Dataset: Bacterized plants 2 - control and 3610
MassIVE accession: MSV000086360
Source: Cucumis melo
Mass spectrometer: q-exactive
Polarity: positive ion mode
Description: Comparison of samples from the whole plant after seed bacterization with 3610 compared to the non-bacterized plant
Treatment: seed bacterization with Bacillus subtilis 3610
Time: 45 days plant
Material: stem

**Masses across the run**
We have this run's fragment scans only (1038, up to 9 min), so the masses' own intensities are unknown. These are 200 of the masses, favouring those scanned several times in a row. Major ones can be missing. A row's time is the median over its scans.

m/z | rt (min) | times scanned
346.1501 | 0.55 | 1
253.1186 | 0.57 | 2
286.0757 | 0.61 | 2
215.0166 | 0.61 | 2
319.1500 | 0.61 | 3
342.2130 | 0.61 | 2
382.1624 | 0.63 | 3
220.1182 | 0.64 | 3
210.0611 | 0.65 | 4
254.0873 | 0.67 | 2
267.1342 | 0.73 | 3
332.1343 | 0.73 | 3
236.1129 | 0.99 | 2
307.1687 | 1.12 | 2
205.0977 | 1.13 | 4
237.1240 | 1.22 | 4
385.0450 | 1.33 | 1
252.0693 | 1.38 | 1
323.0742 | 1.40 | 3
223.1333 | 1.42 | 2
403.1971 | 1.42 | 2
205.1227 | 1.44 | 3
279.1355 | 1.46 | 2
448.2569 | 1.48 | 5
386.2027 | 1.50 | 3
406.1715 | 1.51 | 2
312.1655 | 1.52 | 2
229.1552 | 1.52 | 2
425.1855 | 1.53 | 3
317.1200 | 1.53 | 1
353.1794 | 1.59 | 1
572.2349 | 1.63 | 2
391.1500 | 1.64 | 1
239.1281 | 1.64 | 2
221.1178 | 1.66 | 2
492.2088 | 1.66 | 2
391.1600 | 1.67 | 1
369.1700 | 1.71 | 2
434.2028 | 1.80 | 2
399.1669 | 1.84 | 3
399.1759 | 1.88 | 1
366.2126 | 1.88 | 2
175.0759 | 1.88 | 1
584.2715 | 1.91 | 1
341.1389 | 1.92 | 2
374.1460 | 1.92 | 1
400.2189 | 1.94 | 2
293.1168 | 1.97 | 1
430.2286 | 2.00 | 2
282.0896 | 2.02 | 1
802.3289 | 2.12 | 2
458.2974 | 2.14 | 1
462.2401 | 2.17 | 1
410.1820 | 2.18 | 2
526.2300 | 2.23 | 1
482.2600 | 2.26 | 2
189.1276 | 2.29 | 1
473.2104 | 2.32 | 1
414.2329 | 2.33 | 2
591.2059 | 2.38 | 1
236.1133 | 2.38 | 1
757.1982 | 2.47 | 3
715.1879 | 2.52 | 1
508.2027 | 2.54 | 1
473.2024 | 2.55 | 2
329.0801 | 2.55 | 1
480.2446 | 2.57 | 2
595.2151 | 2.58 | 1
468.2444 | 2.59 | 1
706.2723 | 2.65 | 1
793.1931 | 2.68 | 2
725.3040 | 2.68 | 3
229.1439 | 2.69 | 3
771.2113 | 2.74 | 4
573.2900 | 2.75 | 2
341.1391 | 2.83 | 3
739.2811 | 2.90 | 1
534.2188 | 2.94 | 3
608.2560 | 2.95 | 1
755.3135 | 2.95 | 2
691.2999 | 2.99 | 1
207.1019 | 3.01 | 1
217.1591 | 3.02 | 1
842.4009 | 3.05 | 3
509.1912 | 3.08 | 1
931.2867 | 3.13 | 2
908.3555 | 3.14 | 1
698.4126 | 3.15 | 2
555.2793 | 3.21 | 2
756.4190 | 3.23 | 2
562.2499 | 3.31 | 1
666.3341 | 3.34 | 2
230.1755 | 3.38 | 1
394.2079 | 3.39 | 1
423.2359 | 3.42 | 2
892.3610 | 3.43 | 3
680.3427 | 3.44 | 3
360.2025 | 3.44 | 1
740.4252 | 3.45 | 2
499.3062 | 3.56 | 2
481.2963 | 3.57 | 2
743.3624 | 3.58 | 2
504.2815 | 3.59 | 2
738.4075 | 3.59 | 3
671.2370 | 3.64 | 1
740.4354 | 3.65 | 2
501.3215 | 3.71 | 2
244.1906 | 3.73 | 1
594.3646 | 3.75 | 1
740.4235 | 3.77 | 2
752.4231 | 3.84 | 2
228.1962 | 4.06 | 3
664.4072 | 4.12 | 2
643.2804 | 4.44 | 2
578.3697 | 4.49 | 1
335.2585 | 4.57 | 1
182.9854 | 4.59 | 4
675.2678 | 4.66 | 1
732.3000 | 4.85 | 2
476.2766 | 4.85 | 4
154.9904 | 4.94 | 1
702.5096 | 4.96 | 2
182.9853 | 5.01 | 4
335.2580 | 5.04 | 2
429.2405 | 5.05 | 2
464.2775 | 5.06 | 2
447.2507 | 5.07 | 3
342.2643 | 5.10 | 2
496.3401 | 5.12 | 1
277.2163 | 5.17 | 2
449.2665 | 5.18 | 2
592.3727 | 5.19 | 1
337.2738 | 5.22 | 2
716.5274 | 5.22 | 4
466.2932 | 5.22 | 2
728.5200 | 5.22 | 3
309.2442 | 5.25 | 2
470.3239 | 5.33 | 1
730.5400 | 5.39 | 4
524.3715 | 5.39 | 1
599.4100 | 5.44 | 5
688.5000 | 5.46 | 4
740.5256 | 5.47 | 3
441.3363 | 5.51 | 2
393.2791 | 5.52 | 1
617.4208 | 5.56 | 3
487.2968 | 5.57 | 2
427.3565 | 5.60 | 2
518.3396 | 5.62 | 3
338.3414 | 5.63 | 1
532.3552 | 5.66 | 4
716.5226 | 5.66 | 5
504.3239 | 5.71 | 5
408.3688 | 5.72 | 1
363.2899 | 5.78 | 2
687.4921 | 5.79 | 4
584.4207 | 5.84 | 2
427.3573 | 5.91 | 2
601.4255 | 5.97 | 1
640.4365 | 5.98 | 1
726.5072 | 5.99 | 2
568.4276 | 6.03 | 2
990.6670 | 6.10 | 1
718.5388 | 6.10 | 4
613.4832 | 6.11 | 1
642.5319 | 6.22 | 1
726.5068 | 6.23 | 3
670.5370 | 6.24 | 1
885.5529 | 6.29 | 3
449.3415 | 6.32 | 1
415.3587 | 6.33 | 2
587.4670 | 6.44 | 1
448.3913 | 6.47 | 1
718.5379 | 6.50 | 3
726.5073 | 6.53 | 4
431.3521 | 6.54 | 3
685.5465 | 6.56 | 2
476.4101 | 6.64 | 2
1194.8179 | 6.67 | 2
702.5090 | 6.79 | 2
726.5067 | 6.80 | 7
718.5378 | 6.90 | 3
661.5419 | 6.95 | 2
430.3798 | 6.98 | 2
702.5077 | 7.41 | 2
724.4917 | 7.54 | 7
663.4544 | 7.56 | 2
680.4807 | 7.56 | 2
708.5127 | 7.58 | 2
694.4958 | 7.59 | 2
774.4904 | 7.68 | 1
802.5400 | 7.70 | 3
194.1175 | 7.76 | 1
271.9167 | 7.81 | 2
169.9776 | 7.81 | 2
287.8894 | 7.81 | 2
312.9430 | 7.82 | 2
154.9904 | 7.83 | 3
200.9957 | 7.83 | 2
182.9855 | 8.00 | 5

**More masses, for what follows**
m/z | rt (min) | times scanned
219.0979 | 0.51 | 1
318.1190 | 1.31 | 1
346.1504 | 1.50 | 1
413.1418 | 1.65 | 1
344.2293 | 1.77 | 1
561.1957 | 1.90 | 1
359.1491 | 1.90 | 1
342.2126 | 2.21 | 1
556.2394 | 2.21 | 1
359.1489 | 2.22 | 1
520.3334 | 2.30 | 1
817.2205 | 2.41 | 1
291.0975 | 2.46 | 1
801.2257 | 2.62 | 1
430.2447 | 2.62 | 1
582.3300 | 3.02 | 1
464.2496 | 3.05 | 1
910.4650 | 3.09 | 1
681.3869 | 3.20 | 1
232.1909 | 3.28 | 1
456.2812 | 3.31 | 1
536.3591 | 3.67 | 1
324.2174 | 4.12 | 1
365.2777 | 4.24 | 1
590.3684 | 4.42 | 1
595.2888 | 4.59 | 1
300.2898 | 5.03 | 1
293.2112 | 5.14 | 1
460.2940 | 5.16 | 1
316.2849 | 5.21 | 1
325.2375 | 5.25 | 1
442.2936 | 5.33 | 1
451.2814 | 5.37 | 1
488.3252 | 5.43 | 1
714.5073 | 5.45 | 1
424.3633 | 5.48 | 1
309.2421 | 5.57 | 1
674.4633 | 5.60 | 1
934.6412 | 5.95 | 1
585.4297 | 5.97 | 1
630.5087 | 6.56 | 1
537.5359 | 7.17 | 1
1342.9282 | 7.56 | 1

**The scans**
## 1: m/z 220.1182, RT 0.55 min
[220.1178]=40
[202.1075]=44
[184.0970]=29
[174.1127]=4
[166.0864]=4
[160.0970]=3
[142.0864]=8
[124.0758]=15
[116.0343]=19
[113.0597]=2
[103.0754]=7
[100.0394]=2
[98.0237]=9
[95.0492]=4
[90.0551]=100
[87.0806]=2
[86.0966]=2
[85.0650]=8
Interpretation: pantothenic acid, C9H17NO5, [M+H]+, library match (level 2). SMILES CC(C)(CO)C(O)C(=O)NCCC(=O)O.
Annotated peaks: 220.1178 = C9H18NO5+ precursor | 202.1075 = C9H16NO4+ | 184.0970 = C9H14NO3+ | 174.1127 = C8H16NO3+ | 166.0864 = C9H12NO2+ | 160.0970 = C7H14NO3+ (*CNC(=O)C(O)C(C)(C)CO) | 142.0864 = C7H12NO2+ | 124.0758 = C7H10NO+ | 116.0343 = C4H6NO3+ (*C(=O)NCCC(=O)O) | 113.0597 = C6H9O2+ | 103.0754 = C5H11O2+ (*C(O)C(C)(C)CO) | 100.0394 = C4H6NO2+ | 98.0237 = C4H4NO2+ | 95.0492 = C6H7O+ | 90.0551 = C3H8NO2+ | 87.0806 = C5H11O+ | 86.0966 = C5H12N+ | 85.0650 = C5H9O+

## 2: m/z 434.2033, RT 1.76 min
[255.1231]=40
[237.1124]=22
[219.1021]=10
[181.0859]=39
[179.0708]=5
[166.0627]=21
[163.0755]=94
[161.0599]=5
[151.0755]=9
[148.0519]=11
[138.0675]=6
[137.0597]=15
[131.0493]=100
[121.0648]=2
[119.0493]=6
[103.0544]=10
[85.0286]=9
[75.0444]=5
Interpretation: Tentatively COc1cc(C=CCO)ccc1OC(CO)COC1OC(CO)C(O)C(O)C1O or a related isomer (C19H28O10, [M+NH4]+).
Annotated peaks: 255.1231 = C13H19O5+ | 237.1124 = C13H17O4+ | 219.1021 = C13H15O3+ | 181.0859 = C10H13O3+ | 179.0708 = C10H11O3+ | 166.0627 = C9H10O3+• | 163.0755 = C10H11O2+ | 161.0599 = C10H9O2+ | 151.0755 = C9H11O2+ | 148.0519 = C9H8O2+• | 137.0597 = C8H9O2+ | 131.0493 = C9H7O+ | 119.0493 = C8H7O+ | 103.0544 = C8H7+ | 85.0286 = C4H5O2+ | 75.0444 = C3H7O2+
Chance of each structure for C19H28O10 [M+NH4]+: 28% COc1cc(C=CCO)ccc1OC(CO)COC1OC(CO)C(O)C(O)C1O | 13% COc1cc(C=CCOC(CO)COC2OC(CO)C(O)C(O)C2O)ccc1O | 59% none of these

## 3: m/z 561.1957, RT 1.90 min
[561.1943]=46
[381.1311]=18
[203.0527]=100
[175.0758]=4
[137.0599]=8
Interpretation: [M+Na]+ of C26H34O12; probably Tanegoside (Not validated), COc1cc(C2OCC(C(OC3OC(CO)C(O)C(O)C3O)c3ccc(O)c(OC)c3)C2CO)ccc1O or a near isomer.
Annotated peaks: 561.1943 = C26H34NaO12+ precursor | 381.1311 = C20H22NaO6+ | 203.0527 = C6H12NaO6+ | 137.0599 = C8H9O2+
Chance of each structure for C26H34O12 [M+Na]+: 18% Tanegoside (Not validated), COc1cc(C2OCC(C(OC3OC(CO)C(O)C(O)C3O)c3ccc(O)c(OC)c3)C2CO)ccc1O | 82% none of these

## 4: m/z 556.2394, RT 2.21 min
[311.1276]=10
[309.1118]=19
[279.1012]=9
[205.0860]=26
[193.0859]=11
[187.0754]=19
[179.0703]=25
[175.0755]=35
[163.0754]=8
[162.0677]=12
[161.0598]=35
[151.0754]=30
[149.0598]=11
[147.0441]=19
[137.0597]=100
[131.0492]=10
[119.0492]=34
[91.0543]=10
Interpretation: Tentatively COc1cc(C(OC2OC(CO)C(O)C(O)C2O)C(CO)Oc2ccc(C=CCO)cc2OC)ccc1O or a related isomer (C26H34O12, [M+NH4]+).
Annotated peaks: 279.1012 = C18H15O3+ | 205.0860 = C12H13O3+ | 193.0859 = C11H13O3+ | 187.0754 = C12H11O2+ | 179.0703 = C10H11O3+ | 175.0755 = C11H11O2+ | 163.0754 = C10H11O2+ | 162.0677 = C10H10O2+• | 161.0598 = C10H9O2+ | 151.0754 = C9H11O2+ | 149.0598 = C9H9O2+ | 147.0441 = C9H7O2+ | 137.0597 = C8H9O2+ | 131.0492 = C9H7O+ | 119.0492 = C8H7O+ | 91.0543 = C7H7+

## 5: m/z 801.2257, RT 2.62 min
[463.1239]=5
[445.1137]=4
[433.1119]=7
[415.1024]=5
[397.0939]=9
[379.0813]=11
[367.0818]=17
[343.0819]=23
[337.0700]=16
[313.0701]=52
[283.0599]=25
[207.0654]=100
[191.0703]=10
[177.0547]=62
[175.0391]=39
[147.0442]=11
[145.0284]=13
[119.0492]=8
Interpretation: Tentatively 6'''-O-Sinapoylsaponarin, COc1cc(C=CC(=O)OCC2OC(Oc3cc4oc(-c5ccc(O)cc5)cc(=O)c4c(O)c3C3OC(CO)C(O)C(O)C3O)C(O)C(O)C2O)cc(OC)c1O or a related isomer (C38H40O19, [M+H]+). Class: Flavonoids.
Annotated peaks: 463.1239 = C22H23O11+ | 445.1137 = C22H21O10+ | 433.1119 = C21H21O10+ | 415.1024 = C21H19O9+ | 379.0813 = C21H15O7+ | 367.0818 = C20H15O7+ | 343.0819 = C18H15O7+ | 337.0700 = C19H13O6+ | 313.0701 = C17H13O6+ | 283.0599 = C16H11O5+ | 207.0654 = C11H11O4+ | 191.0703 = C11H11O3+ | 177.0547 = C10H9O3+ | 175.0391 = C10H7O3+ | 147.0442 = C9H7O2+ | 145.0284 = C9H5O2+ | 119.0492 = C8H7O+
Chance of each structure for C38H40O19 [M+H]+: 15% 6'''-O-Sinapoylsaponarin, COc1cc(C=CC(=O)OCC2OC(Oc3cc4oc(-c5ccc(O)cc5)cc(=O)c4c(O)c3C3OC(CO)C(O)C(O)C3O)C(O)C(O)C2O)cc(OC)c1O | 9% 2''-O-(6-sinapoylglucosyl)isovitexin, COc1cc(C=CC(=O)OCC2OC(OC3C(c4c(O)cc5oc(-c6ccc(O)cc6)cc(=O)c5c4O)OC(CO)C(O)C3O)C(O)C(O)C2O)cc(OC)c1O | 76% none of these

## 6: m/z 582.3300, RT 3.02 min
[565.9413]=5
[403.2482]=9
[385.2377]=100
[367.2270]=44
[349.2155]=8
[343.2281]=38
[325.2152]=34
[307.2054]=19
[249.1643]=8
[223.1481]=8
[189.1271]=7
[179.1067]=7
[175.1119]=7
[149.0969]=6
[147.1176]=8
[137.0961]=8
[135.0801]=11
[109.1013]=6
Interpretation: Tentatively CC(=O)C1C(O)CC2(C)C3CC=C4C(CC(OC5OC(CO)C(O)C(O)C5O)C(=O)C4(C)C)C3(C)C(=O)CC12C or a related isomer (C30H44O10, [M+NH4]+). Class: Steroids and steroid derivatives.
Annotated peaks: 403.2482 = C24H35O5+ | 385.2377 = C24H33O4+ | 343.2281 = C22H31O3+ | 325.2152 = C22H29O2+ | 307.2054 = C22H27O+ | 249.1643 = C19H21+ | 223.1481 = C17H19+ | 189.1271 = C13H17O+ | 179.1067 = C11H15O2+ | 175.1119 = C12H15O+ | 149.0969 = C10H13O+ | 147.1176 = C11H15+ | 137.0961 = C9H13O+ | 135.0801 = C9H11O+ | 109.1013 = C8H13+
Chance of each structure for C30H44O10 [M+NH4]+: 39% CC(=O)C1C(O)CC2(C)C3CC=C4C(CC(OC5OC(CO)C(O)C(O)C5O)C(=O)C4(C)C)C3(C)C(=O)CC12C | 61% none of these

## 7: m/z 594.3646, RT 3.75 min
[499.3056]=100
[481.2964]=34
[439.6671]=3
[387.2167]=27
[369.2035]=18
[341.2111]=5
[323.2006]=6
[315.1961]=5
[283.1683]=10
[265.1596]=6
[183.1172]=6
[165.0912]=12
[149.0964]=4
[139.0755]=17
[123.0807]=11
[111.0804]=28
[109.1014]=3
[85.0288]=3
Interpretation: Tentatively CC(=O)OC(C)(C)C=CC(=O)C(C)(O)C1C(O)CC2(C)C3C(O)C=C4C(CC(O)C(O)C4(C)C)C3(C)C(=O)CC12C or a related isomer (C32H48O9, [M+NH4]+).
Annotated peaks: 499.3056 = C30H43O6+ | 481.2964 = C30H41O5+ | 387.2167 = C23H31O5+ | 341.2111 = C22H29O3+ | 323.2006 = C22H27O2+ | 315.1961 = C20H27O3+ | 283.1683 = C19H23O2+ | 265.1596 = C19H21O+ | 183.1172 = C14H15+ | 165.0912 = C10H13O2+ | 149.0964 = C10H13O+ | 139.0755 = C8H11O2+ | 123.0807 = C8H11O+ | 111.0804 = C7H11O+
Chance of each structure for C32H48O9 [M+NH4]+: 34% CC(=O)OC(C)(C)C=CC(=O)C(C)(O)C1C(O)CC2(C)C3C(O)C=C4C(CC(O)C(O)C4(C)C)C3(C)C(=O)CC12C | 5% CC(=O)OC1C(C(C)(O)C(=O)C=CC(C)(C)O)C2(C)CC(=O)C3(C)C4CC(O)C(O)C(C)(C)C4=CCC3C2(C)C1O | 4% CC(=O)OC(C)(C)C=CC(=O)C(C)(O)C1C(O)CC2(C)C3CC=C(C(C)C)C(CC(=O)CO)C3(CO)C(=O)CC12C | 4% CC(=O)OC1C(O)C(C(C)(O)C(=O)C=CC(C)(C)O)C2(C)CC(=O)C3(C)C4CC(O)C(O)C(C)(C)C4=CCC3C12C | 53% none of these

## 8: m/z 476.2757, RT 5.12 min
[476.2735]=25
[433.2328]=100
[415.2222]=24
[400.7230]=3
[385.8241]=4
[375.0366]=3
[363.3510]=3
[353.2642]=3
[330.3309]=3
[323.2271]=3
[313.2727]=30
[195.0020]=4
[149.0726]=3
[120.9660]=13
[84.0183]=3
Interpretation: Lipid LPE 16:0 (C21H44NO7P, [M+Na]+), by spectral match.
Annotated peaks: 476.2735 = C21H44NNaO7P+ precursor | 433.2328 = C19H39NaO7P+ | 415.2222 = C19H37NaO6P+ | 313.2727 = C19H37O3+

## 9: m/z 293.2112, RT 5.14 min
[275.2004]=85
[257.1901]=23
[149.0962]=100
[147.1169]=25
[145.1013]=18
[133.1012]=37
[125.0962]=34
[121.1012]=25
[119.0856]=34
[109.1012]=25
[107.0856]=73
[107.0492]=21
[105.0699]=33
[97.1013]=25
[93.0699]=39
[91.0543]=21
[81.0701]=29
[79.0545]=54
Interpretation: A weak lead: FA 18:4;O, C18H28O3, [M+H]+.
Annotated peaks: 275.2004 = C18H27O2+ | 257.1901 = C18H25O+ | 149.0962 = C10H13O+ | 147.1169 = C11H15+ | 145.1013 = C11H13+ | 133.1012 = C10H13+ | 125.0962 = C8H13O+ | 121.1012 = C9H13+ | 119.0856 = C9H11+ | 109.1012 = C8H13+ | 107.0856 = C8H11+ | 107.0492 = C7H7O+ | 105.0699 = C8H9+ | 97.1013 = C7H13+ | 93.0699 = C7H9+ | 91.0543 = C7H7+ | 81.0701 = C6H9+ | 79.0545 = C6H7+

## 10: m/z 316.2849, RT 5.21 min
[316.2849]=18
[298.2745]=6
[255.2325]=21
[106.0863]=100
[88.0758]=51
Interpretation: [M+H]+ of C18H37NO3; probably N,N-bis(2-hydroxyethyl)tetradecanamide, CCCCCCCCCCCCCC(=O)N(CCO)CCO or a near isomer. Class: Fatty Acyls.
Annotated peaks: 316.2849 = C18H38NO3+ precursor | 298.2745 = C18H36NO2+ | 255.2325 = C16H31O2+ | 106.0863 = C4H12NO2+ | 88.0758 = C4H10NO+

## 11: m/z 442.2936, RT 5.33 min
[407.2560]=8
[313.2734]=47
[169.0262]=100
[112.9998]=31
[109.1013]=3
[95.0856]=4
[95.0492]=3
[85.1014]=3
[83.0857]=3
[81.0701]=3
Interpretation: Tentatively CCCCCCCCCCCCCCCC(=O)OCC(O)COP(=O)(O)OC or a related isomer (C20H41O7P, [M+NH4]+). Class: Glycerophospholipids.
Annotated peaks: 407.2560 = C20H40O6P+ | 313.2734 = C19H37O3+ | 169.0262 = C4H10O5P+ | 112.9998 = CH6O4P+ | 95.0856 = C7H11+

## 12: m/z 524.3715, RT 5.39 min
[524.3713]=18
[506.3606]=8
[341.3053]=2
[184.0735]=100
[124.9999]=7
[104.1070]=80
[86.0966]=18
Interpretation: LPC 18:0, C26H54NO7P, [M+H]+; lysophosphatidylcholine by its class-specific fragments.
Annotated peaks: 524.3713 = C26H55NO7P+ precursor | 506.3606 = C26H53NO6P+ | 184.0735 = C5H15NO4P+ | 124.9999 = C2H6O4P+ | 104.1070 = C5H14NO+ | 86.0966 = C5H12N+

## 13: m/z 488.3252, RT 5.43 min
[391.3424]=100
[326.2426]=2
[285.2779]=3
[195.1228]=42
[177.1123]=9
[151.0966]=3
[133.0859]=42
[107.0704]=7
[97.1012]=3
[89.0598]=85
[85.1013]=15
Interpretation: [M+NH4]+ of C22H46O8S; probably CCCCCCCCCCCCCCOCCOCCOCCOCCOS(=O)(=O)O or a near isomer. Class: Organic sulfuric acids and derivatives.
Annotated peaks: 391.3424 = C22H47O5+ | 195.1228 = C8H19O5+ | 177.1123 = C8H17O4+ | 133.0859 = C6H13O3+ | 107.0704 = C4H11O3+ | 89.0598 = C4H9O2+ | 85.1013 = C6H13+

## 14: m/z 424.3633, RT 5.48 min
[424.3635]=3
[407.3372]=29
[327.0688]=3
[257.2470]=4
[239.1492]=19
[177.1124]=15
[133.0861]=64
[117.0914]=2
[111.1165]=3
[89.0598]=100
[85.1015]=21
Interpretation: [M+NH4]+ of C22H46O6; probably Laureth-5, CCCCCCCCCCCCOCCOCCOCCOCCOCCO or a near isomer. Class: Organooxygen compounds.
Annotated peaks: 424.3635 = C22H50NO6+ precursor | 407.3372 = C22H47O6+ | 239.1492 = C10H23O6+ | 85.1015 = C6H13+

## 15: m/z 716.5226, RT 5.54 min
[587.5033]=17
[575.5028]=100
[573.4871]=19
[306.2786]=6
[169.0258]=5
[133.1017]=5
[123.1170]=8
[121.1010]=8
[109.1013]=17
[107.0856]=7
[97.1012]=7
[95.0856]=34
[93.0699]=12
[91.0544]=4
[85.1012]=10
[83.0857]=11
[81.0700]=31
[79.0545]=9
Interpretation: [M+H]+ of PE 34:2, C39H74NO8P (rule-based lipid annotation).
Annotated peaks: 587.5033 = C38H67O4+ | 575.5028 = C37H67O4+ | 573.4871 = C37H65O4+ | 306.2786 = C20H36NO+ | 169.0258 = C4H10O5P+ | 133.1017 = C10H13+ | 123.1170 = C9H15+ | 121.1010 = C9H13+ | 109.1013 = C8H13+ | 107.0856 = C8H11+ | 97.1012 = C7H13+ | 95.0856 = C7H11+ | 93.0699 = C7H9+ | 91.0544 = C7H7+ | 85.1012 = C6H13+ | 83.0857 = C6H11+ | 81.0700 = C6H9+ | 79.0545 = C6H7+

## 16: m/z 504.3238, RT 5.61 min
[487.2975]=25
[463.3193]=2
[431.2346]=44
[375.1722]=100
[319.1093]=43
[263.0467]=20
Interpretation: Tentatively CC(C)(C)c1cc2c(c(C(C)(C)C)c1)OP(=O)(O)Oc1c(cc(C(C)(C)C)cc1C(C)(C)C)C2 (C29H43O4P, [M+NH4]+).
Annotated peaks: 487.2975 = C29H44O4P+ | 431.2346 = C25H36O4P+ | 375.1722 = C21H28O4P+ | 319.1093 = C17H20O4P+ | 263.0467 = C13H12O4P+
Chance of each structure for C29H43O4P [M+NH4]+: 63% CC(C)(C)c1cc2c(c(C(C)(C)C)c1)OP(=O)(O)Oc1c(cc(C(C)(C)C)cc1C(C)(C)C)C2 | 37% none of these

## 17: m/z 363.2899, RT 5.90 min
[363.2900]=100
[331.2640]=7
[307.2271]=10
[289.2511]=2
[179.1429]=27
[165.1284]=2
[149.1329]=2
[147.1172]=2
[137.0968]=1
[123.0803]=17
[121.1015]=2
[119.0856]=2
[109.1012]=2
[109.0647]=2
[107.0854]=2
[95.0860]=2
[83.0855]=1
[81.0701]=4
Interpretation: Tentatively methyl 11-(3,4-dimethyl-5-pentylfuran-2-yl)undec-10-enoate, CCCCCc1oc(C=CCCCCCCCCC(=O)OC)c(C)c1C or a related isomer (C23H38O3, [M+H]+). Class: Fatty Acyls.
Annotated peaks: 363.2900 = C23H39O3+ precursor | 331.2640 = C22H35O2+ | 307.2271 = C19H31O3+ | 179.1429 = C12H19O+ | 165.1284 = C11H17O+ | 149.1329 = C11H17+ | 147.1172 = C11H15+ | 137.0968 = C9H13O+ | 123.0803 = C8H11O+ | 121.1015 = C9H13+ | 119.0856 = C9H11+ | 109.1012 = C8H13+ | 109.0647 = C7H9O+ | 107.0854 = C8H11+ | 95.0860 = C7H11+ | 83.0855 = C6H11+ | 81.0701 = C6H9+

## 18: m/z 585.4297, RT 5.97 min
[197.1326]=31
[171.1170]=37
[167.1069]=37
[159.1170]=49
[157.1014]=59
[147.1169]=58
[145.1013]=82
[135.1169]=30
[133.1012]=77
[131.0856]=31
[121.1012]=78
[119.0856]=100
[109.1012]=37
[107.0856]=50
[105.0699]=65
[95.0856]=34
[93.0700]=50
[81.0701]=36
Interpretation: [M+H]+ of C40H56O3. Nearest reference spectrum Antheraxanthin, CC(C=CC=C(C)C=CC1=C(C)CC(O)CC1(C)C)=CC=CC=C(C)C=CC=C(C)C=CC12OC1(C)CC(O)CC2(C)C; the fit is partial, so an isomer is as likely.
Annotated peaks: 197.1326 = C15H17+ | 171.1170 = C13H15+ | 159.1170 = C12H15+ | 157.1014 = C12H13+ | 147.1169 = C11H15+ | 145.1013 = C11H13+ | 135.1169 = C10H15+ | 133.1012 = C10H13+ | 131.0856 = C10H11+ | 121.1012 = C9H13+ | 119.0856 = C9H11+ | 109.1012 = C8H13+ | 107.0856 = C8H11+ | 105.0699 = C8H9+ | 95.0856 = C7H11+ | 93.0700 = C7H9+

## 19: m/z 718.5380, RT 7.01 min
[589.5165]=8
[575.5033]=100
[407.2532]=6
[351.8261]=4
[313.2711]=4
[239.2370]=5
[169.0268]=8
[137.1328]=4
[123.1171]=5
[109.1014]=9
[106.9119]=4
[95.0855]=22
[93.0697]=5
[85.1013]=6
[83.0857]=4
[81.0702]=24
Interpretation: Tentatively 1-palmitoyl-2-linoleoyl-glycero-3-phosphoethanol, CCCCCC=CCC=CCCCCCCCC(=O)OC(COC(=O)CCCCCCCCCCCCCCC)COP(=O)(O)OCC or a related isomer (C39H73O8P, [M+NH4]+). Class: Glycerophospholipids.
Annotated peaks: 575.5033 = C37H67O4+ | 239.2370 = C16H31O+ | 169.0268 = C4H10O5P+ | 137.1328 = C10H17+ | 123.1171 = C9H15+ | 109.1014 = C8H13+ | 95.0855 = C7H11+ | 93.0697 = C7H9+ | 85.1013 = C6H13+ | 83.0857 = C6H11+ | 81.0702 = C6H9+

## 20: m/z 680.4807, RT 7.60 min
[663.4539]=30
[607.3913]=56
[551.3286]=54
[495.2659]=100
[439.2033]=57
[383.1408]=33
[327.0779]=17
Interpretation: Likely Tris(2,4-di-tert-butylphenyl)phosphate, CC(C)(C)c1ccc(OP(=O)(Oc2ccc(C(C)(C)C)cc2C(C)(C)C)Oc2ccc(C(C)(C)C)cc2C(C)(C)C)c(C(C)(C)C)c1 (C42H63O4P, [M+NH4]+). Class: Organic phosphoric acids and derivatives.
Annotated peaks: 663.4539 = C42H64O4P+ | 607.3913 = C38H56O4P+ | 551.3286 = C34H48O4P+ | 495.2659 = C30H40O4P+ | 439.2033 = C26H32O4P+ | 383.1408 = C22H24O4P+ | 327.0779 = C18H16O4P+
Chance of each structure for C42H63O4P [M+NH4]+: 84% Tris(2,4-di-tert-butylphenyl)phosphate, CC(C)(C)c1ccc(OP(=O)(Oc2ccc(C(C)(C)C)cc2C(C)(C)C)Oc2ccc(C(C)(C)C)cc2C(C)(C)C)c(C(C)(C)C)c1 | 16% none of these

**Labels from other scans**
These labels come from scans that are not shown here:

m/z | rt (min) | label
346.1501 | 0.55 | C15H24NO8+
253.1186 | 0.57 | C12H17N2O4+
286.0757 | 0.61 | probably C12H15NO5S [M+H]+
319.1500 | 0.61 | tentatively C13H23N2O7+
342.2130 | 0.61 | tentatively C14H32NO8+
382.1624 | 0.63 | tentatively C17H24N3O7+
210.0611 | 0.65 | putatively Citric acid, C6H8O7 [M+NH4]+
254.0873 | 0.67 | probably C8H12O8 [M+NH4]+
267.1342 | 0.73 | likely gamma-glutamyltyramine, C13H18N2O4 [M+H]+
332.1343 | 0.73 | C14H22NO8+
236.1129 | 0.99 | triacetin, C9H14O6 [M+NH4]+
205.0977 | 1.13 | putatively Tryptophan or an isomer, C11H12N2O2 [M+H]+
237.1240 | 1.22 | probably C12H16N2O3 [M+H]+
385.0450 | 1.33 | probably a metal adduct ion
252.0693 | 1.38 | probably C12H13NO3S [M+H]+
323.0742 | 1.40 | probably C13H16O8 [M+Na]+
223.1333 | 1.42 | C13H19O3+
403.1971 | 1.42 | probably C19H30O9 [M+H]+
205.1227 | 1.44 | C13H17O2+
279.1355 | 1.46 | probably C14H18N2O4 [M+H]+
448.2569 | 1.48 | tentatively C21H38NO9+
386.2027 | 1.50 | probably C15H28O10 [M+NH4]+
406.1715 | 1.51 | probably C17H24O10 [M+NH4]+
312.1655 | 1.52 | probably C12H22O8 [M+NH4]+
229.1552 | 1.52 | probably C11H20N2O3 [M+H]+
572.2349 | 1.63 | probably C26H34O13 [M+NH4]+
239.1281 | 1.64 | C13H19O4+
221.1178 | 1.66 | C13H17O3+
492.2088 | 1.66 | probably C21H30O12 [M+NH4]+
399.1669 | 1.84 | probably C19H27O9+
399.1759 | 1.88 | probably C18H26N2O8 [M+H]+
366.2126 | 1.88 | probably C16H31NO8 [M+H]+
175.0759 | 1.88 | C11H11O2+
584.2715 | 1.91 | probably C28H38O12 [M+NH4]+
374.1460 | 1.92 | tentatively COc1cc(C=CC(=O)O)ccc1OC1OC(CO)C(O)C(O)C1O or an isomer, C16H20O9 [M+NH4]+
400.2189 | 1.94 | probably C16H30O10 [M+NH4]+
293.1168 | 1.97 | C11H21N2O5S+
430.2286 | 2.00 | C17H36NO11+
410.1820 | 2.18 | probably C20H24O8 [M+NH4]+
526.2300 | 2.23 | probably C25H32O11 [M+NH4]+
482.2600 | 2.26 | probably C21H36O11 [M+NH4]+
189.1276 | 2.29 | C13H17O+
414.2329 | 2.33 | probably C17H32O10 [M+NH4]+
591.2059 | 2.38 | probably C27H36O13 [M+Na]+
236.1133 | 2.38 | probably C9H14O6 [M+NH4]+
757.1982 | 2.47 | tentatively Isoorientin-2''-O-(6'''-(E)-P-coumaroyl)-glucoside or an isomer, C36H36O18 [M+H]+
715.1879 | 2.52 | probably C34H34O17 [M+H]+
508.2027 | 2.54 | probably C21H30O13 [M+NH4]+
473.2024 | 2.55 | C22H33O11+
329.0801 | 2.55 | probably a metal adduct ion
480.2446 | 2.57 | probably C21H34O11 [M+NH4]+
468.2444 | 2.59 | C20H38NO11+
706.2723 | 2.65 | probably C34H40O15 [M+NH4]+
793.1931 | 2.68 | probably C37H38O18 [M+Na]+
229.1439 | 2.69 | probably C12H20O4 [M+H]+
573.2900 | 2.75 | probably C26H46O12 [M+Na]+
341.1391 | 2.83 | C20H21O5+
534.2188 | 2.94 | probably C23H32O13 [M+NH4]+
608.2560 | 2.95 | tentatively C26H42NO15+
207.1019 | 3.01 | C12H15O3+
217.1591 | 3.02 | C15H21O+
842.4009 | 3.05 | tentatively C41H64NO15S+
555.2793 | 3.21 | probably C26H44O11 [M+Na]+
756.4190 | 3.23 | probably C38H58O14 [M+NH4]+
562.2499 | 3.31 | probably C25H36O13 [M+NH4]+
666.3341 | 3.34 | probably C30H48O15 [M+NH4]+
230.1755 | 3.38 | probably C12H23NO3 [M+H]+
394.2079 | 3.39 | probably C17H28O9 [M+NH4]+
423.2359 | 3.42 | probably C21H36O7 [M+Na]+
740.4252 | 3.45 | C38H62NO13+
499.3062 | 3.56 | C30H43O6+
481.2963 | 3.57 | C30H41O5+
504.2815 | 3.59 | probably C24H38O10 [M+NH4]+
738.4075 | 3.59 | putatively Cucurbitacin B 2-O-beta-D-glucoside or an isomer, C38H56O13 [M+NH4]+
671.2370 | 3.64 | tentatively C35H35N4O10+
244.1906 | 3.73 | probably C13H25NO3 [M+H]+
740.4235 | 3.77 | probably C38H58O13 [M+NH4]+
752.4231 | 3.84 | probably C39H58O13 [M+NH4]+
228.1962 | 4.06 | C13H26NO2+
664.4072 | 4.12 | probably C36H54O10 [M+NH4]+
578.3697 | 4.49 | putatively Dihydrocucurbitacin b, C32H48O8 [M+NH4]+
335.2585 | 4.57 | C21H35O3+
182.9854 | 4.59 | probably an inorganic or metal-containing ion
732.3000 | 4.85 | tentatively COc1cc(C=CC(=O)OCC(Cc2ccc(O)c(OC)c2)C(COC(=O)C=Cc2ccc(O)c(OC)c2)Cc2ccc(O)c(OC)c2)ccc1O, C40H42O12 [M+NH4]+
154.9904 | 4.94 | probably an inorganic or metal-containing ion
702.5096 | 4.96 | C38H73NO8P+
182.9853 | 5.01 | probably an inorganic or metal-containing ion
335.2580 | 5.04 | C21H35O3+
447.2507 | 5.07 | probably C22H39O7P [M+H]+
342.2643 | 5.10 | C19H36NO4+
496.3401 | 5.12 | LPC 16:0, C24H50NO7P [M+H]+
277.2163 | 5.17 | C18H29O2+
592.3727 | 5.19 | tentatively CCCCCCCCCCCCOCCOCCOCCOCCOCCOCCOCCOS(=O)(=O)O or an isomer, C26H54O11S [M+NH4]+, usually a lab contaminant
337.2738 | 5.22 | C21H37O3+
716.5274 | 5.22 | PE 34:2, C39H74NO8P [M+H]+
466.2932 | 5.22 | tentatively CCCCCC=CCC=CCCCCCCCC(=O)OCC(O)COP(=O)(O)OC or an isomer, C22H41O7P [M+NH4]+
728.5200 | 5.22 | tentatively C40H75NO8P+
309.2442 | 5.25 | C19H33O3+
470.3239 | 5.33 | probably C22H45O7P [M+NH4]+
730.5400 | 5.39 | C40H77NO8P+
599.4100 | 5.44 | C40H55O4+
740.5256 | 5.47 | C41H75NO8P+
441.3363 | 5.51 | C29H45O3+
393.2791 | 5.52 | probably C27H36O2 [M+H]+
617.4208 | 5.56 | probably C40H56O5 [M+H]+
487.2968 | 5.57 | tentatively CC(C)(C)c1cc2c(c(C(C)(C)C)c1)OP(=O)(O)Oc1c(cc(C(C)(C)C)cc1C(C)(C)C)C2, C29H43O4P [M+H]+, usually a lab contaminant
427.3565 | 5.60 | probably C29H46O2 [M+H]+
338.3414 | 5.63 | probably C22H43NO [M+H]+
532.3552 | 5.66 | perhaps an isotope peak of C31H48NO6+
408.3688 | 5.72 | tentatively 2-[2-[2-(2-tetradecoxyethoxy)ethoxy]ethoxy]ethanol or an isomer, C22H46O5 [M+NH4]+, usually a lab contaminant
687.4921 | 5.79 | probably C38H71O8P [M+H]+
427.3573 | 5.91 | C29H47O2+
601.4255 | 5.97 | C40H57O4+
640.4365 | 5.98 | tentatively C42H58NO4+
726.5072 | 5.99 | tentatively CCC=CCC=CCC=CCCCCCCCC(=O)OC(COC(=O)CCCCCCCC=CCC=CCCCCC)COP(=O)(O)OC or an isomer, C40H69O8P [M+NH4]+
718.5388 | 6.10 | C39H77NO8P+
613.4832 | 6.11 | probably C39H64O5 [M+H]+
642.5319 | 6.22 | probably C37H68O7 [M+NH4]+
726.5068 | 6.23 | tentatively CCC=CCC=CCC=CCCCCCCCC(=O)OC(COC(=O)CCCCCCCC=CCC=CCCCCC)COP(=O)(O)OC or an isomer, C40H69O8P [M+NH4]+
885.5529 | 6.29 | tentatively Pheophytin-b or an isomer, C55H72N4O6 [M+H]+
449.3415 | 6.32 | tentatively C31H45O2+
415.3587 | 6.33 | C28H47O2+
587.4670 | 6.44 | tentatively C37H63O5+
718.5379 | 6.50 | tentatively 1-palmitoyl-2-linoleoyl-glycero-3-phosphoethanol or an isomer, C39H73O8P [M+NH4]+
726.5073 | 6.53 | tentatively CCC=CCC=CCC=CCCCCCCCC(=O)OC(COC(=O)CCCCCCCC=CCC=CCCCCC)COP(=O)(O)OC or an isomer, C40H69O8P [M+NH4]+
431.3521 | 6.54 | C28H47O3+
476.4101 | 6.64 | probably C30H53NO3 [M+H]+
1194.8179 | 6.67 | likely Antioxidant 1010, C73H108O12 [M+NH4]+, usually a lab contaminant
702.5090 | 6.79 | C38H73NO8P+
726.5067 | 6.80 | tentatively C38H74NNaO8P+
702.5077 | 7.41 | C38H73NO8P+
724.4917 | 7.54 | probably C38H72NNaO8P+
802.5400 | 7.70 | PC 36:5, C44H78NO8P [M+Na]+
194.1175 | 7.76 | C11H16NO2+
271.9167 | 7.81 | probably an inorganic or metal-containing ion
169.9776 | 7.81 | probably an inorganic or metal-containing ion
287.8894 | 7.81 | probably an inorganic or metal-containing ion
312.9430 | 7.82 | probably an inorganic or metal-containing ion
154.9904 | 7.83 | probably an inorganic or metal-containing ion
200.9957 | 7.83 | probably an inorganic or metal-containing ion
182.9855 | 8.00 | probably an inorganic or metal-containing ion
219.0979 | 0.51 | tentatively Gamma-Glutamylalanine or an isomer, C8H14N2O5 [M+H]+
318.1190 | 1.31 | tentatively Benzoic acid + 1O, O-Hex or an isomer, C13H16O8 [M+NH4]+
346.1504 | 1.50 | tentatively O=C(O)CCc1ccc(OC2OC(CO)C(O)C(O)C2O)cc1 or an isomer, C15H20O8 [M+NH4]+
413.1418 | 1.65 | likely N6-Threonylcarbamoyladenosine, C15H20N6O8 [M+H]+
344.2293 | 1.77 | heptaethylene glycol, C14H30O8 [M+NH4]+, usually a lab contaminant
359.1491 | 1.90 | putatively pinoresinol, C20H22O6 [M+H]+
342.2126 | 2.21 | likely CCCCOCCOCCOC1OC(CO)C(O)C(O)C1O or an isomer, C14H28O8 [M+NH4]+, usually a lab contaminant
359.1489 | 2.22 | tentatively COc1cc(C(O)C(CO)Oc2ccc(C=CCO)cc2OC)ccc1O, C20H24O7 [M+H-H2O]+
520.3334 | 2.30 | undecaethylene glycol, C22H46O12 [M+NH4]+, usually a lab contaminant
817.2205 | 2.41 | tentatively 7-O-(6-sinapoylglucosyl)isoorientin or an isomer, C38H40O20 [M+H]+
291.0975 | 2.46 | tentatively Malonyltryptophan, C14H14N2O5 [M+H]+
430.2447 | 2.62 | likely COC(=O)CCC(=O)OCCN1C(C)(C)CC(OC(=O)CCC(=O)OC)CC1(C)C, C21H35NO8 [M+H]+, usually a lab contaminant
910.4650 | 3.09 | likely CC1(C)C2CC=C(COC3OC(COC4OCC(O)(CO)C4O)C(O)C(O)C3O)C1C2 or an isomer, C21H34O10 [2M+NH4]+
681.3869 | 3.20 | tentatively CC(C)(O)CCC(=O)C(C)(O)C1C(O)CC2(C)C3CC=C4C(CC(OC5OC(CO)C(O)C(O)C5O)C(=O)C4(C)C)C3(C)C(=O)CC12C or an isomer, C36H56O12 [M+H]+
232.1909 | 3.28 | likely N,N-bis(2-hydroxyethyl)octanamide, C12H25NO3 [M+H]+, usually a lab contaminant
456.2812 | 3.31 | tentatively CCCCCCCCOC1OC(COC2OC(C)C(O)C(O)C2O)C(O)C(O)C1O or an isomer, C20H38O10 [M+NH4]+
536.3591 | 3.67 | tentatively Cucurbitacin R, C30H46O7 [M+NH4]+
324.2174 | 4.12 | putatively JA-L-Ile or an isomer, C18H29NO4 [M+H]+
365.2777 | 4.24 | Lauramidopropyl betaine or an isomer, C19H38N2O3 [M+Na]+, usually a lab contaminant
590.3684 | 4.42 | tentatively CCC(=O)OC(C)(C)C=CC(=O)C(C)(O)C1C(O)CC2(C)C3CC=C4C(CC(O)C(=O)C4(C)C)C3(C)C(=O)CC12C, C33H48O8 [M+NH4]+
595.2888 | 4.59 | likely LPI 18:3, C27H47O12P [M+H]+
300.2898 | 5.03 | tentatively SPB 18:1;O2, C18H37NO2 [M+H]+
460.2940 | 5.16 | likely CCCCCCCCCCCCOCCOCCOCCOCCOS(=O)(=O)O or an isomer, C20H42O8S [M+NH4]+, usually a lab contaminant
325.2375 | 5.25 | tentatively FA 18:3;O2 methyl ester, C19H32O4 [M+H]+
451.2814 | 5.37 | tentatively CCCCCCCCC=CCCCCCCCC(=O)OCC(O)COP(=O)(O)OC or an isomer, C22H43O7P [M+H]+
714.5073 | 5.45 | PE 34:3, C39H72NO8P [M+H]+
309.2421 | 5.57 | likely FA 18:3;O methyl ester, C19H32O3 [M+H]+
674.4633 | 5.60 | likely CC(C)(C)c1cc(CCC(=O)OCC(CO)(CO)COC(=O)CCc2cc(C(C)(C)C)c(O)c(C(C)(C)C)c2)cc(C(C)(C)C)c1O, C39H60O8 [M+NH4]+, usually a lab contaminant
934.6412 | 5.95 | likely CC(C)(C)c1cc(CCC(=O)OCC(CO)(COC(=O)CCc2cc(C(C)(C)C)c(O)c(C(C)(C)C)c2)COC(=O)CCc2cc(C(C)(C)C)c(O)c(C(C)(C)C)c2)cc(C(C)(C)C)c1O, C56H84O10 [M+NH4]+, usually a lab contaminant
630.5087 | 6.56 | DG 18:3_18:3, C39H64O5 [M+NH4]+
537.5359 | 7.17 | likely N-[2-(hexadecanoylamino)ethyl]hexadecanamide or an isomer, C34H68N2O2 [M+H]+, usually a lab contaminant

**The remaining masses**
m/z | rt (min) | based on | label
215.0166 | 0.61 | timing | probably [M+Na]+ of the molecule that gives 210.0611 (putatively Citric acid)
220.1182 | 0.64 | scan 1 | putatively pantothenic acid, C9H17NO5 [M+H]+
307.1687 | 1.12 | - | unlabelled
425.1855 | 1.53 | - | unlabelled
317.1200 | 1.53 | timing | probably [M+Na]+ of the molecule that gives 312.1655 (C12H22O8)
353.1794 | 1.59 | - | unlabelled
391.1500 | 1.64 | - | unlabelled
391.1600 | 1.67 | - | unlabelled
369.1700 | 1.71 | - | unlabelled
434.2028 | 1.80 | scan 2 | tentatively COc1cc(C=CCO)ccc1OC(CO)COC1OC(CO)C(O)C(O)C1O or an isomer, C19H28O10 [M+NH4]+
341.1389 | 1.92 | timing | probably [M+H-H2O]+ of the molecule that gives 359.1491 (putatively pinoresinol)
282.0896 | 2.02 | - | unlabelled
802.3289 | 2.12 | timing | probably [2M+NH4]+ of the molecule that gives 410.1820 (C20H24O8)
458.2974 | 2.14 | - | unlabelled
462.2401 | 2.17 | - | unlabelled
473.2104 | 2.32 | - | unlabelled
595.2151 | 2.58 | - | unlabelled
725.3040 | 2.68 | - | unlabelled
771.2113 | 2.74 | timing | probably [M+H]+ of the molecule that gives 793.1931 (C37H38O18)
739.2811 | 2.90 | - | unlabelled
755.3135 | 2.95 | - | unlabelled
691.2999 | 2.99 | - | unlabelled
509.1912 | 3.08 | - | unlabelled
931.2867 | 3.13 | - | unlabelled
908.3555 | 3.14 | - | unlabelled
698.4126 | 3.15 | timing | probably [M+NH4]+ of the molecule that gives 681.3869 (C36H56O12)
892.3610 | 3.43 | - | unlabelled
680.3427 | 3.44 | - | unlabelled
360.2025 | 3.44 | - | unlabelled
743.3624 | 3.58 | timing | probably [M+Na]+ of the molecule that gives 738.4075 (putatively Cucurbitacin B 2-O-beta-D-glucoside or an isomer)
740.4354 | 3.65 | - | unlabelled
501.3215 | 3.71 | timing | probably [M+H-H2O]+ of the molecule that gives 536.3591 (tentatively Cucurbitacin R)
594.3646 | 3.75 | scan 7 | tentatively CC(=O)OC(C)(C)C=CC(=O)C(C)(O)C1C(O)CC2(C)C3C(O)C=C4C(CC(O)C(O)C4(C)C)C3(C)C(=O)CC12C or an isomer, C32H48O9 [M+NH4]+
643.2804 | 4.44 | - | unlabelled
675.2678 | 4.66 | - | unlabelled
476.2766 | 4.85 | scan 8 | putatively LPE 16:0, C21H44NO7P [M+Na]+
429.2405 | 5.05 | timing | probably [M+H-H2O]+ of the molecule that gives 447.2507 (C22H39O7P)
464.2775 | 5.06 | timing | probably [M+NH4]+ of the molecule that gives 447.2507 (C22H39O7P)
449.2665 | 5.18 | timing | probably [M+H]+ of the molecule that gives 466.2932 (tentatively CCCCCC=CCC=CCCCCCCCC(=O)OCC(O)COP(=O)(O)OC or an isomer)
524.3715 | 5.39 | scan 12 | LPC 18:0, C26H54NO7P [M+H]+
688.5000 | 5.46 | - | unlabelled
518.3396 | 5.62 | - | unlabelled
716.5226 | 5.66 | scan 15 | PE 34:2, C39H74NO8P [M+H]+
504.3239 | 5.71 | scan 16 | tentatively CC(C)(C)c1cc2c(c(C(C)(C)C)c1)OP(=O)(O)Oc1c(cc(C(C)(C)C)cc1C(C)(C)C)C2, C29H43O4P [M+NH4]+, usually a lab contaminant
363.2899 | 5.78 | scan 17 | tentatively methyl 11-(3,4-dimethyl-5-pentylfuran-2-yl)undec-10-enoate or an isomer, C23H38O3 [M+H]+
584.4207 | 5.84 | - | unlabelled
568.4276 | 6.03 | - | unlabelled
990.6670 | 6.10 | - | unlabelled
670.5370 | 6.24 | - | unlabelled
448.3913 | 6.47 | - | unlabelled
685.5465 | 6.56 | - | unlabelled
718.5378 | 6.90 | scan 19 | tentatively 1-palmitoyl-2-linoleoyl-glycero-3-phosphoethanol or an isomer, C39H73O8P [M+NH4]+
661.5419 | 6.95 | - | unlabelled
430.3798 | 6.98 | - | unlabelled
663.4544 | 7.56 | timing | probably [M+H]+ of the molecule that gives 680.4807 (likely Tris(2,4-di-tert-butylphenyl)phosphate), usually a lab contaminant
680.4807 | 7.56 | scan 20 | likely Tris(2,4-di-tert-butylphenyl)phosphate, C42H63O4P [M+NH4]+, usually a lab contaminant
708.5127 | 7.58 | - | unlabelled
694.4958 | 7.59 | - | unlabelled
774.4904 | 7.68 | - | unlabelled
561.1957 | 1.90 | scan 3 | likely Tanegoside (Not validated) or an isomer, C26H34O12 [M+Na]+
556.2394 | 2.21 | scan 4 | tentatively COc1cc(C(OC2OC(CO)C(O)C(O)C2O)C(CO)Oc2ccc(C=CCO)cc2OC)ccc1O or an isomer, C26H34O12 [M+NH4]+
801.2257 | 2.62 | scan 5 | tentatively 6'''-O-Sinapoylsaponarin or an isomer, C38H40O19 [M+H]+
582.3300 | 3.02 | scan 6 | tentatively CC(=O)C1C(O)CC2(C)C3CC=C4C(CC(OC5OC(CO)C(O)C(O)C5O)C(=O)C4(C)C)C3(C)C(=O)CC12C or an isomer, C30H44O10 [M+NH4]+
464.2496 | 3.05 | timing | probably [M+NH4]+ of the molecule that gives 910.4650 (C21H34O10)
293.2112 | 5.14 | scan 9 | tentatively FA 18:4;O, C18H28O3 [M+H]+
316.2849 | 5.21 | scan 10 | likely N,N-bis(2-hydroxyethyl)tetradecanamide or an isomer, C18H37NO3 [M+H]+, usually a lab contaminant
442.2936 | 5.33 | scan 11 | tentatively CCCCCCCCCCCCCCCC(=O)OCC(O)COP(=O)(O)OC or an isomer, C20H41O7P [M+NH4]+
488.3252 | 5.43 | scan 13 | likely CCCCCCCCCCCCCCOCCOCCOCCOCCOS(=O)(=O)O or an isomer, C22H46O8S [M+NH4]+, usually a lab contaminant
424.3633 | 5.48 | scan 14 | likely Laureth-5 or an isomer, C22H46O6 [M+NH4]+, usually a lab contaminant
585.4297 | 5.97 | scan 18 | tentatively Antheraxanthin or an isomer, C40H56O3 [M+H]+
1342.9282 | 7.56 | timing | probably [2M+NH4]+ of the molecule that gives 680.4807 (likely Tris(2,4-di-tert-butylphenyl)phosphate), usually a lab contaminant

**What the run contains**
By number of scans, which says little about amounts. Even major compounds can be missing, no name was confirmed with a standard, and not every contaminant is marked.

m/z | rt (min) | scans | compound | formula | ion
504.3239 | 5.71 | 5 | tentatively CC(C)(C)c1cc2c(c(C(C)(C)C)c1)OP(=O)(O)Oc1c(cc(C(C)(C)C)cc1C(C)(C)C)C2, usually a lab contaminant | C29H43O4P | [M+NH4]+
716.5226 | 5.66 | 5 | PE 34:2 | C39H74NO8P | [M+H]+
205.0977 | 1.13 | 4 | putatively Tryptophan or an isomer | C11H12N2O2 | [M+H]+
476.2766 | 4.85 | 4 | putatively LPE 16:0 | C21H44NO7P | [M+Na]+
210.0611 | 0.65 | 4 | putatively Citric acid | C6H8O7 | [M+NH4]+
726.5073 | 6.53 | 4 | tentatively CCC=CCC=CCC=CCCCCCCCC(=O)OC(COC(=O)CCCCCCCC=CCC=CCCCCC)COP(=O)(O)OC or an isomer | C40H69O8P | [M+NH4]+
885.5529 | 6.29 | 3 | tentatively Pheophytin-b or an isomer | C55H72N4O6 | [M+H]+
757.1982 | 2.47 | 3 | tentatively Isoorientin-2''-O-(6'''-(E)-P-coumaroyl)-glucoside or an isomer | C36H36O18 | [M+H]+
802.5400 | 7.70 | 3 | PC 36:5 | C44H78NO8P | [M+Na]+
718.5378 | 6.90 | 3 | tentatively 1-palmitoyl-2-linoleoyl-glycero-3-phosphoethanol or an isomer | C39H73O8P | [M+NH4]+
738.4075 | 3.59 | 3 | putatively Cucurbitacin B 2-O-beta-D-glucoside or an isomer | C38H56O13 | [M+NH4]+
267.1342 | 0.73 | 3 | likely gamma-glutamyltyramine | C13H18N2O4 | [M+H]+
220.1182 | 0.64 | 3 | putatively pantothenic acid | C9H17NO5 | [M+H]+
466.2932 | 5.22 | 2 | tentatively CCCCCC=CCC=CCCCCCCCC(=O)OCC(O)COP(=O)(O)OC or an isomer | C22H41O7P | [M+NH4]+
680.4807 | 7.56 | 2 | likely Tris(2,4-di-tert-butylphenyl)phosphate, usually a lab contaminant | C42H63O4P | [M+NH4]+
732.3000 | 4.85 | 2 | tentatively COc1cc(C=CC(=O)OCC(Cc2ccc(O)c(OC)c2)C(COC(=O)C=Cc2ccc(O)c(OC)c2)Cc2ccc(O)c(OC)c2)ccc1O | C40H42O12 | [M+NH4]+
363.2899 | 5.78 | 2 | tentatively methyl 11-(3,4-dimethyl-5-pentylfuran-2-yl)undec-10-enoate or an isomer | C23H38O3 | [M+H]+
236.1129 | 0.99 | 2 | triacetin | C9H14O6 | [M+NH4]+
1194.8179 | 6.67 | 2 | likely Antioxidant 1010, usually a lab contaminant | C73H108O12 | [M+NH4]+
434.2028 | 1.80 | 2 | tentatively COc1cc(C=CCO)ccc1OC(CO)COC1OC(CO)C(O)C(O)C1O or an isomer | C19H28O10 | [M+NH4]+
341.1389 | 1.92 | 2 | putatively pinoresinol | C20H22O6 | probably [M+H-H2O]+
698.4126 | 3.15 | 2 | tentatively CC(C)(O)CCC(=O)C(C)(O)C1C(O)CC2(C)C3CC=C4C(CC(OC5OC(CO)C(O)C(O)C5O)C(=O)C4(C)C)C3(C)C(=O)CC12C or an isomer | C36H56O12 | probably [M+NH4]+
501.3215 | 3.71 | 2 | tentatively Cucurbitacin R | C30H46O7 | probably [M+H-H2O]+
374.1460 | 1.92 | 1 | tentatively COc1cc(C=CC(=O)O)ccc1OC1OC(CO)C(O)C(O)C1O or an isomer | C16H20O9 | [M+NH4]+
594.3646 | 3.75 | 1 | tentatively CC(=O)OC(C)(C)C=CC(=O)C(C)(O)C1C(O)CC2(C)C3C(O)C=C4C(CC(O)C(O)C4(C)C)C3(C)C(=O)CC12C or an isomer | C32H48O9 | [M+NH4]+
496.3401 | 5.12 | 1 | LPC 16:0 | C24H50NO7P | [M+H]+
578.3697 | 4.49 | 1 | putatively Dihydrocucurbitacin b | C32H48O8 | [M+NH4]+
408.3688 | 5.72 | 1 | tentatively 2-[2-[2-(2-tetradecoxyethoxy)ethoxy]ethoxy]ethanol or an isomer, usually a lab contaminant | C22H46O5 | [M+NH4]+
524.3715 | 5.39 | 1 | LPC 18:0 | C26H54NO7P | [M+H]+
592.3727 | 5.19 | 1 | tentatively CCCCCCCCCCCCOCCOCCOCCOCCOCCOCCOCCOS(=O)(=O)O or an isomer, usually a lab contaminant | C26H54O11S | [M+NH4]+
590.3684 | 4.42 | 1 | tentatively CCC(=O)OC(C)(C)C=CC(=O)C(C)(O)C1C(O)CC2(C)C3CC=C4C(CC(O)C(=O)C4(C)C)C3(C)C(=O)CC12C | C33H48O8 | [M+NH4]+
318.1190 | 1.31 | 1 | tentatively Benzoic acid + 1O, O-Hex or an isomer | C13H16O8 | [M+NH4]+
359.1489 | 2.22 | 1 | tentatively COc1cc(C(O)C(CO)Oc2ccc(C=CCO)cc2OC)ccc1O | C20H24O7 | [M+H-H2O]+
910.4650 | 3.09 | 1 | likely CC1(C)C2CC=C(COC3OC(COC4OCC(O)(CO)C4O)C(O)C(O)C3O)C1C2 or an isomer | C21H34O10 | [2M+NH4]+
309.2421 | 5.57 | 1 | likely FA 18:3;O methyl ester | C19H32O3 | [M+H]+
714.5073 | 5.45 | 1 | PE 34:3 | C39H72NO8P | [M+H]+
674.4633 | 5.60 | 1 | likely CC(C)(C)c1cc(CCC(=O)OCC(CO)(CO)COC(=O)CCc2cc(C(C)(C)C)c(O)c(C(C)(C)C)c2)cc(C(C)(C)C)c1O, usually a lab contaminant | C39H60O8 | [M+NH4]+
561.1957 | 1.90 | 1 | likely Tanegoside (Not validated) or an isomer | C26H34O12 | [M+Na]+
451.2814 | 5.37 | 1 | tentatively CCCCCCCCC=CCCCCCCCC(=O)OCC(O)COP(=O)(O)OC or an isomer | C22H43O7P | [M+H]+
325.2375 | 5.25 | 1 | tentatively FA 18:3;O2 methyl ester | C19H32O4 | [M+H]+
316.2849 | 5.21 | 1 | likely N,N-bis(2-hydroxyethyl)tetradecanamide or an isomer, usually a lab contaminant | C18H37NO3 | [M+H]+
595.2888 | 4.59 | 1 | likely LPI 18:3 | C27H47O12P | [M+H]+
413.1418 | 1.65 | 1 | likely N6-Threonylcarbamoyladenosine | C15H20N6O8 | [M+H]+
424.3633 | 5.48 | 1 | likely Laureth-5 or an isomer, usually a lab contaminant | C22H46O6 | [M+NH4]+
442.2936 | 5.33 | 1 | tentatively CCCCCCCCCCCCCCCC(=O)OCC(O)COP(=O)(O)OC or an isomer | C20H41O7P | [M+NH4]+
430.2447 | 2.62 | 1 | likely COC(=O)CCC(=O)OCCN1C(C)(C)CC(OC(=O)CCC(=O)OC)CC1(C)C, usually a lab contaminant | C21H35NO8 | [M+H]+
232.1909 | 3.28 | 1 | likely N,N-bis(2-hydroxyethyl)octanamide, usually a lab contaminant | C12H25NO3 | [M+H]+
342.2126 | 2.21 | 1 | likely CCCCOCCOCCOC1OC(CO)C(O)C(O)C1O or an isomer, usually a lab contaminant | C14H28O8 | [M+NH4]+
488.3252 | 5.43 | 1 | likely CCCCCCCCCCCCCCOCCOCCOCCOCCOS(=O)(=O)O or an isomer, usually a lab contaminant | C22H46O8S | [M+NH4]+
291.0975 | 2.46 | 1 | tentatively Malonyltryptophan | C14H14N2O5 | [M+H]+
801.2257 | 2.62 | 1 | tentatively 6'''-O-Sinapoylsaponarin or an isomer | C38H40O19 | [M+H]+
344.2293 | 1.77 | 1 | heptaethylene glycol, usually a lab contaminant | C14H30O8 | [M+NH4]+
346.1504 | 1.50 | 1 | tentatively O=C(O)CCc1ccc(OC2OC(CO)C(O)C(O)C2O)cc1 or an isomer | C15H20O8 | [M+NH4]+
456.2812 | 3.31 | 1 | tentatively CCCCCCCCOC1OC(COC2OC(C)C(O)C(O)C2O)C(O)C(O)C1O or an isomer | C20H38O10 | [M+NH4]+
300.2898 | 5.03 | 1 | tentatively SPB 18:1;O2 | C18H37NO2 | [M+H]+
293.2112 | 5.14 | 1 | tentatively FA 18:4;O | C18H28O3 | [M+H]+
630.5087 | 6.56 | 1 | DG 18:3_18:3 | C39H64O5 | [M+NH4]+
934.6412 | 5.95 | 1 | likely CC(C)(C)c1cc(CCC(=O)OCC(CO)(COC(=O)CCc2cc(C(C)(C)C)c(O)c(C(C)(C)C)c2)COC(=O)CCc2cc(C(C)(C)C)c(O)c(C(C)(C)C)c2)cc(C(C)(C)C)c1O, usually a lab contaminant | C56H84O10 | [M+NH4]+
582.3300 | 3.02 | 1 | tentatively CC(=O)C1C(O)CC2(C)C3CC=C4C(CC(OC5OC(CO)C(O)C(O)C5O)C(=O)C4(C)C)C3(C)C(=O)CC12C or an isomer | C30H44O10 | [M+NH4]+
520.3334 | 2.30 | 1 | undecaethylene glycol, usually a lab contaminant | C22H46O12 | [M+NH4]+
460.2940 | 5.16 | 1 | likely CCCCCCCCCCCCOCCOCCOCCOCCOS(=O)(=O)O or an isomer, usually a lab contaminant | C20H42O8S | [M+NH4]+
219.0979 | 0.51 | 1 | tentatively Gamma-Glutamylalanine or an isomer | C8H14N2O5 | [M+H]+
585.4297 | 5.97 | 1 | tentatively Antheraxanthin or an isomer | C40H56O3 | [M+H]+
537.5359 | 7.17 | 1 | likely N-[2-(hexadecanoylamino)ethyl]hexadecanamide or an isomer, usually a lab contaminant | C34H68N2O2 | [M+H]+
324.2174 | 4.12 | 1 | putatively JA-L-Ile or an isomer | C18H29NO4 | [M+H]+
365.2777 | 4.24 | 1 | Lauramidopropyl betaine or an isomer, usually a lab contaminant | C19H38N2O3 | [M+Na]+
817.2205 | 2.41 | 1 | tentatively 7-O-(6-sinapoylglucosyl)isoorientin or an isomer | C38H40O20 | [M+H]+
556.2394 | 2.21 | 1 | tentatively COc1cc(C(OC2OC(CO)C(O)C(O)C2O)C(CO)Oc2ccc(C=CCO)cc2OC)ccc1O or an isomer | C26H34O12 | [M+NH4]+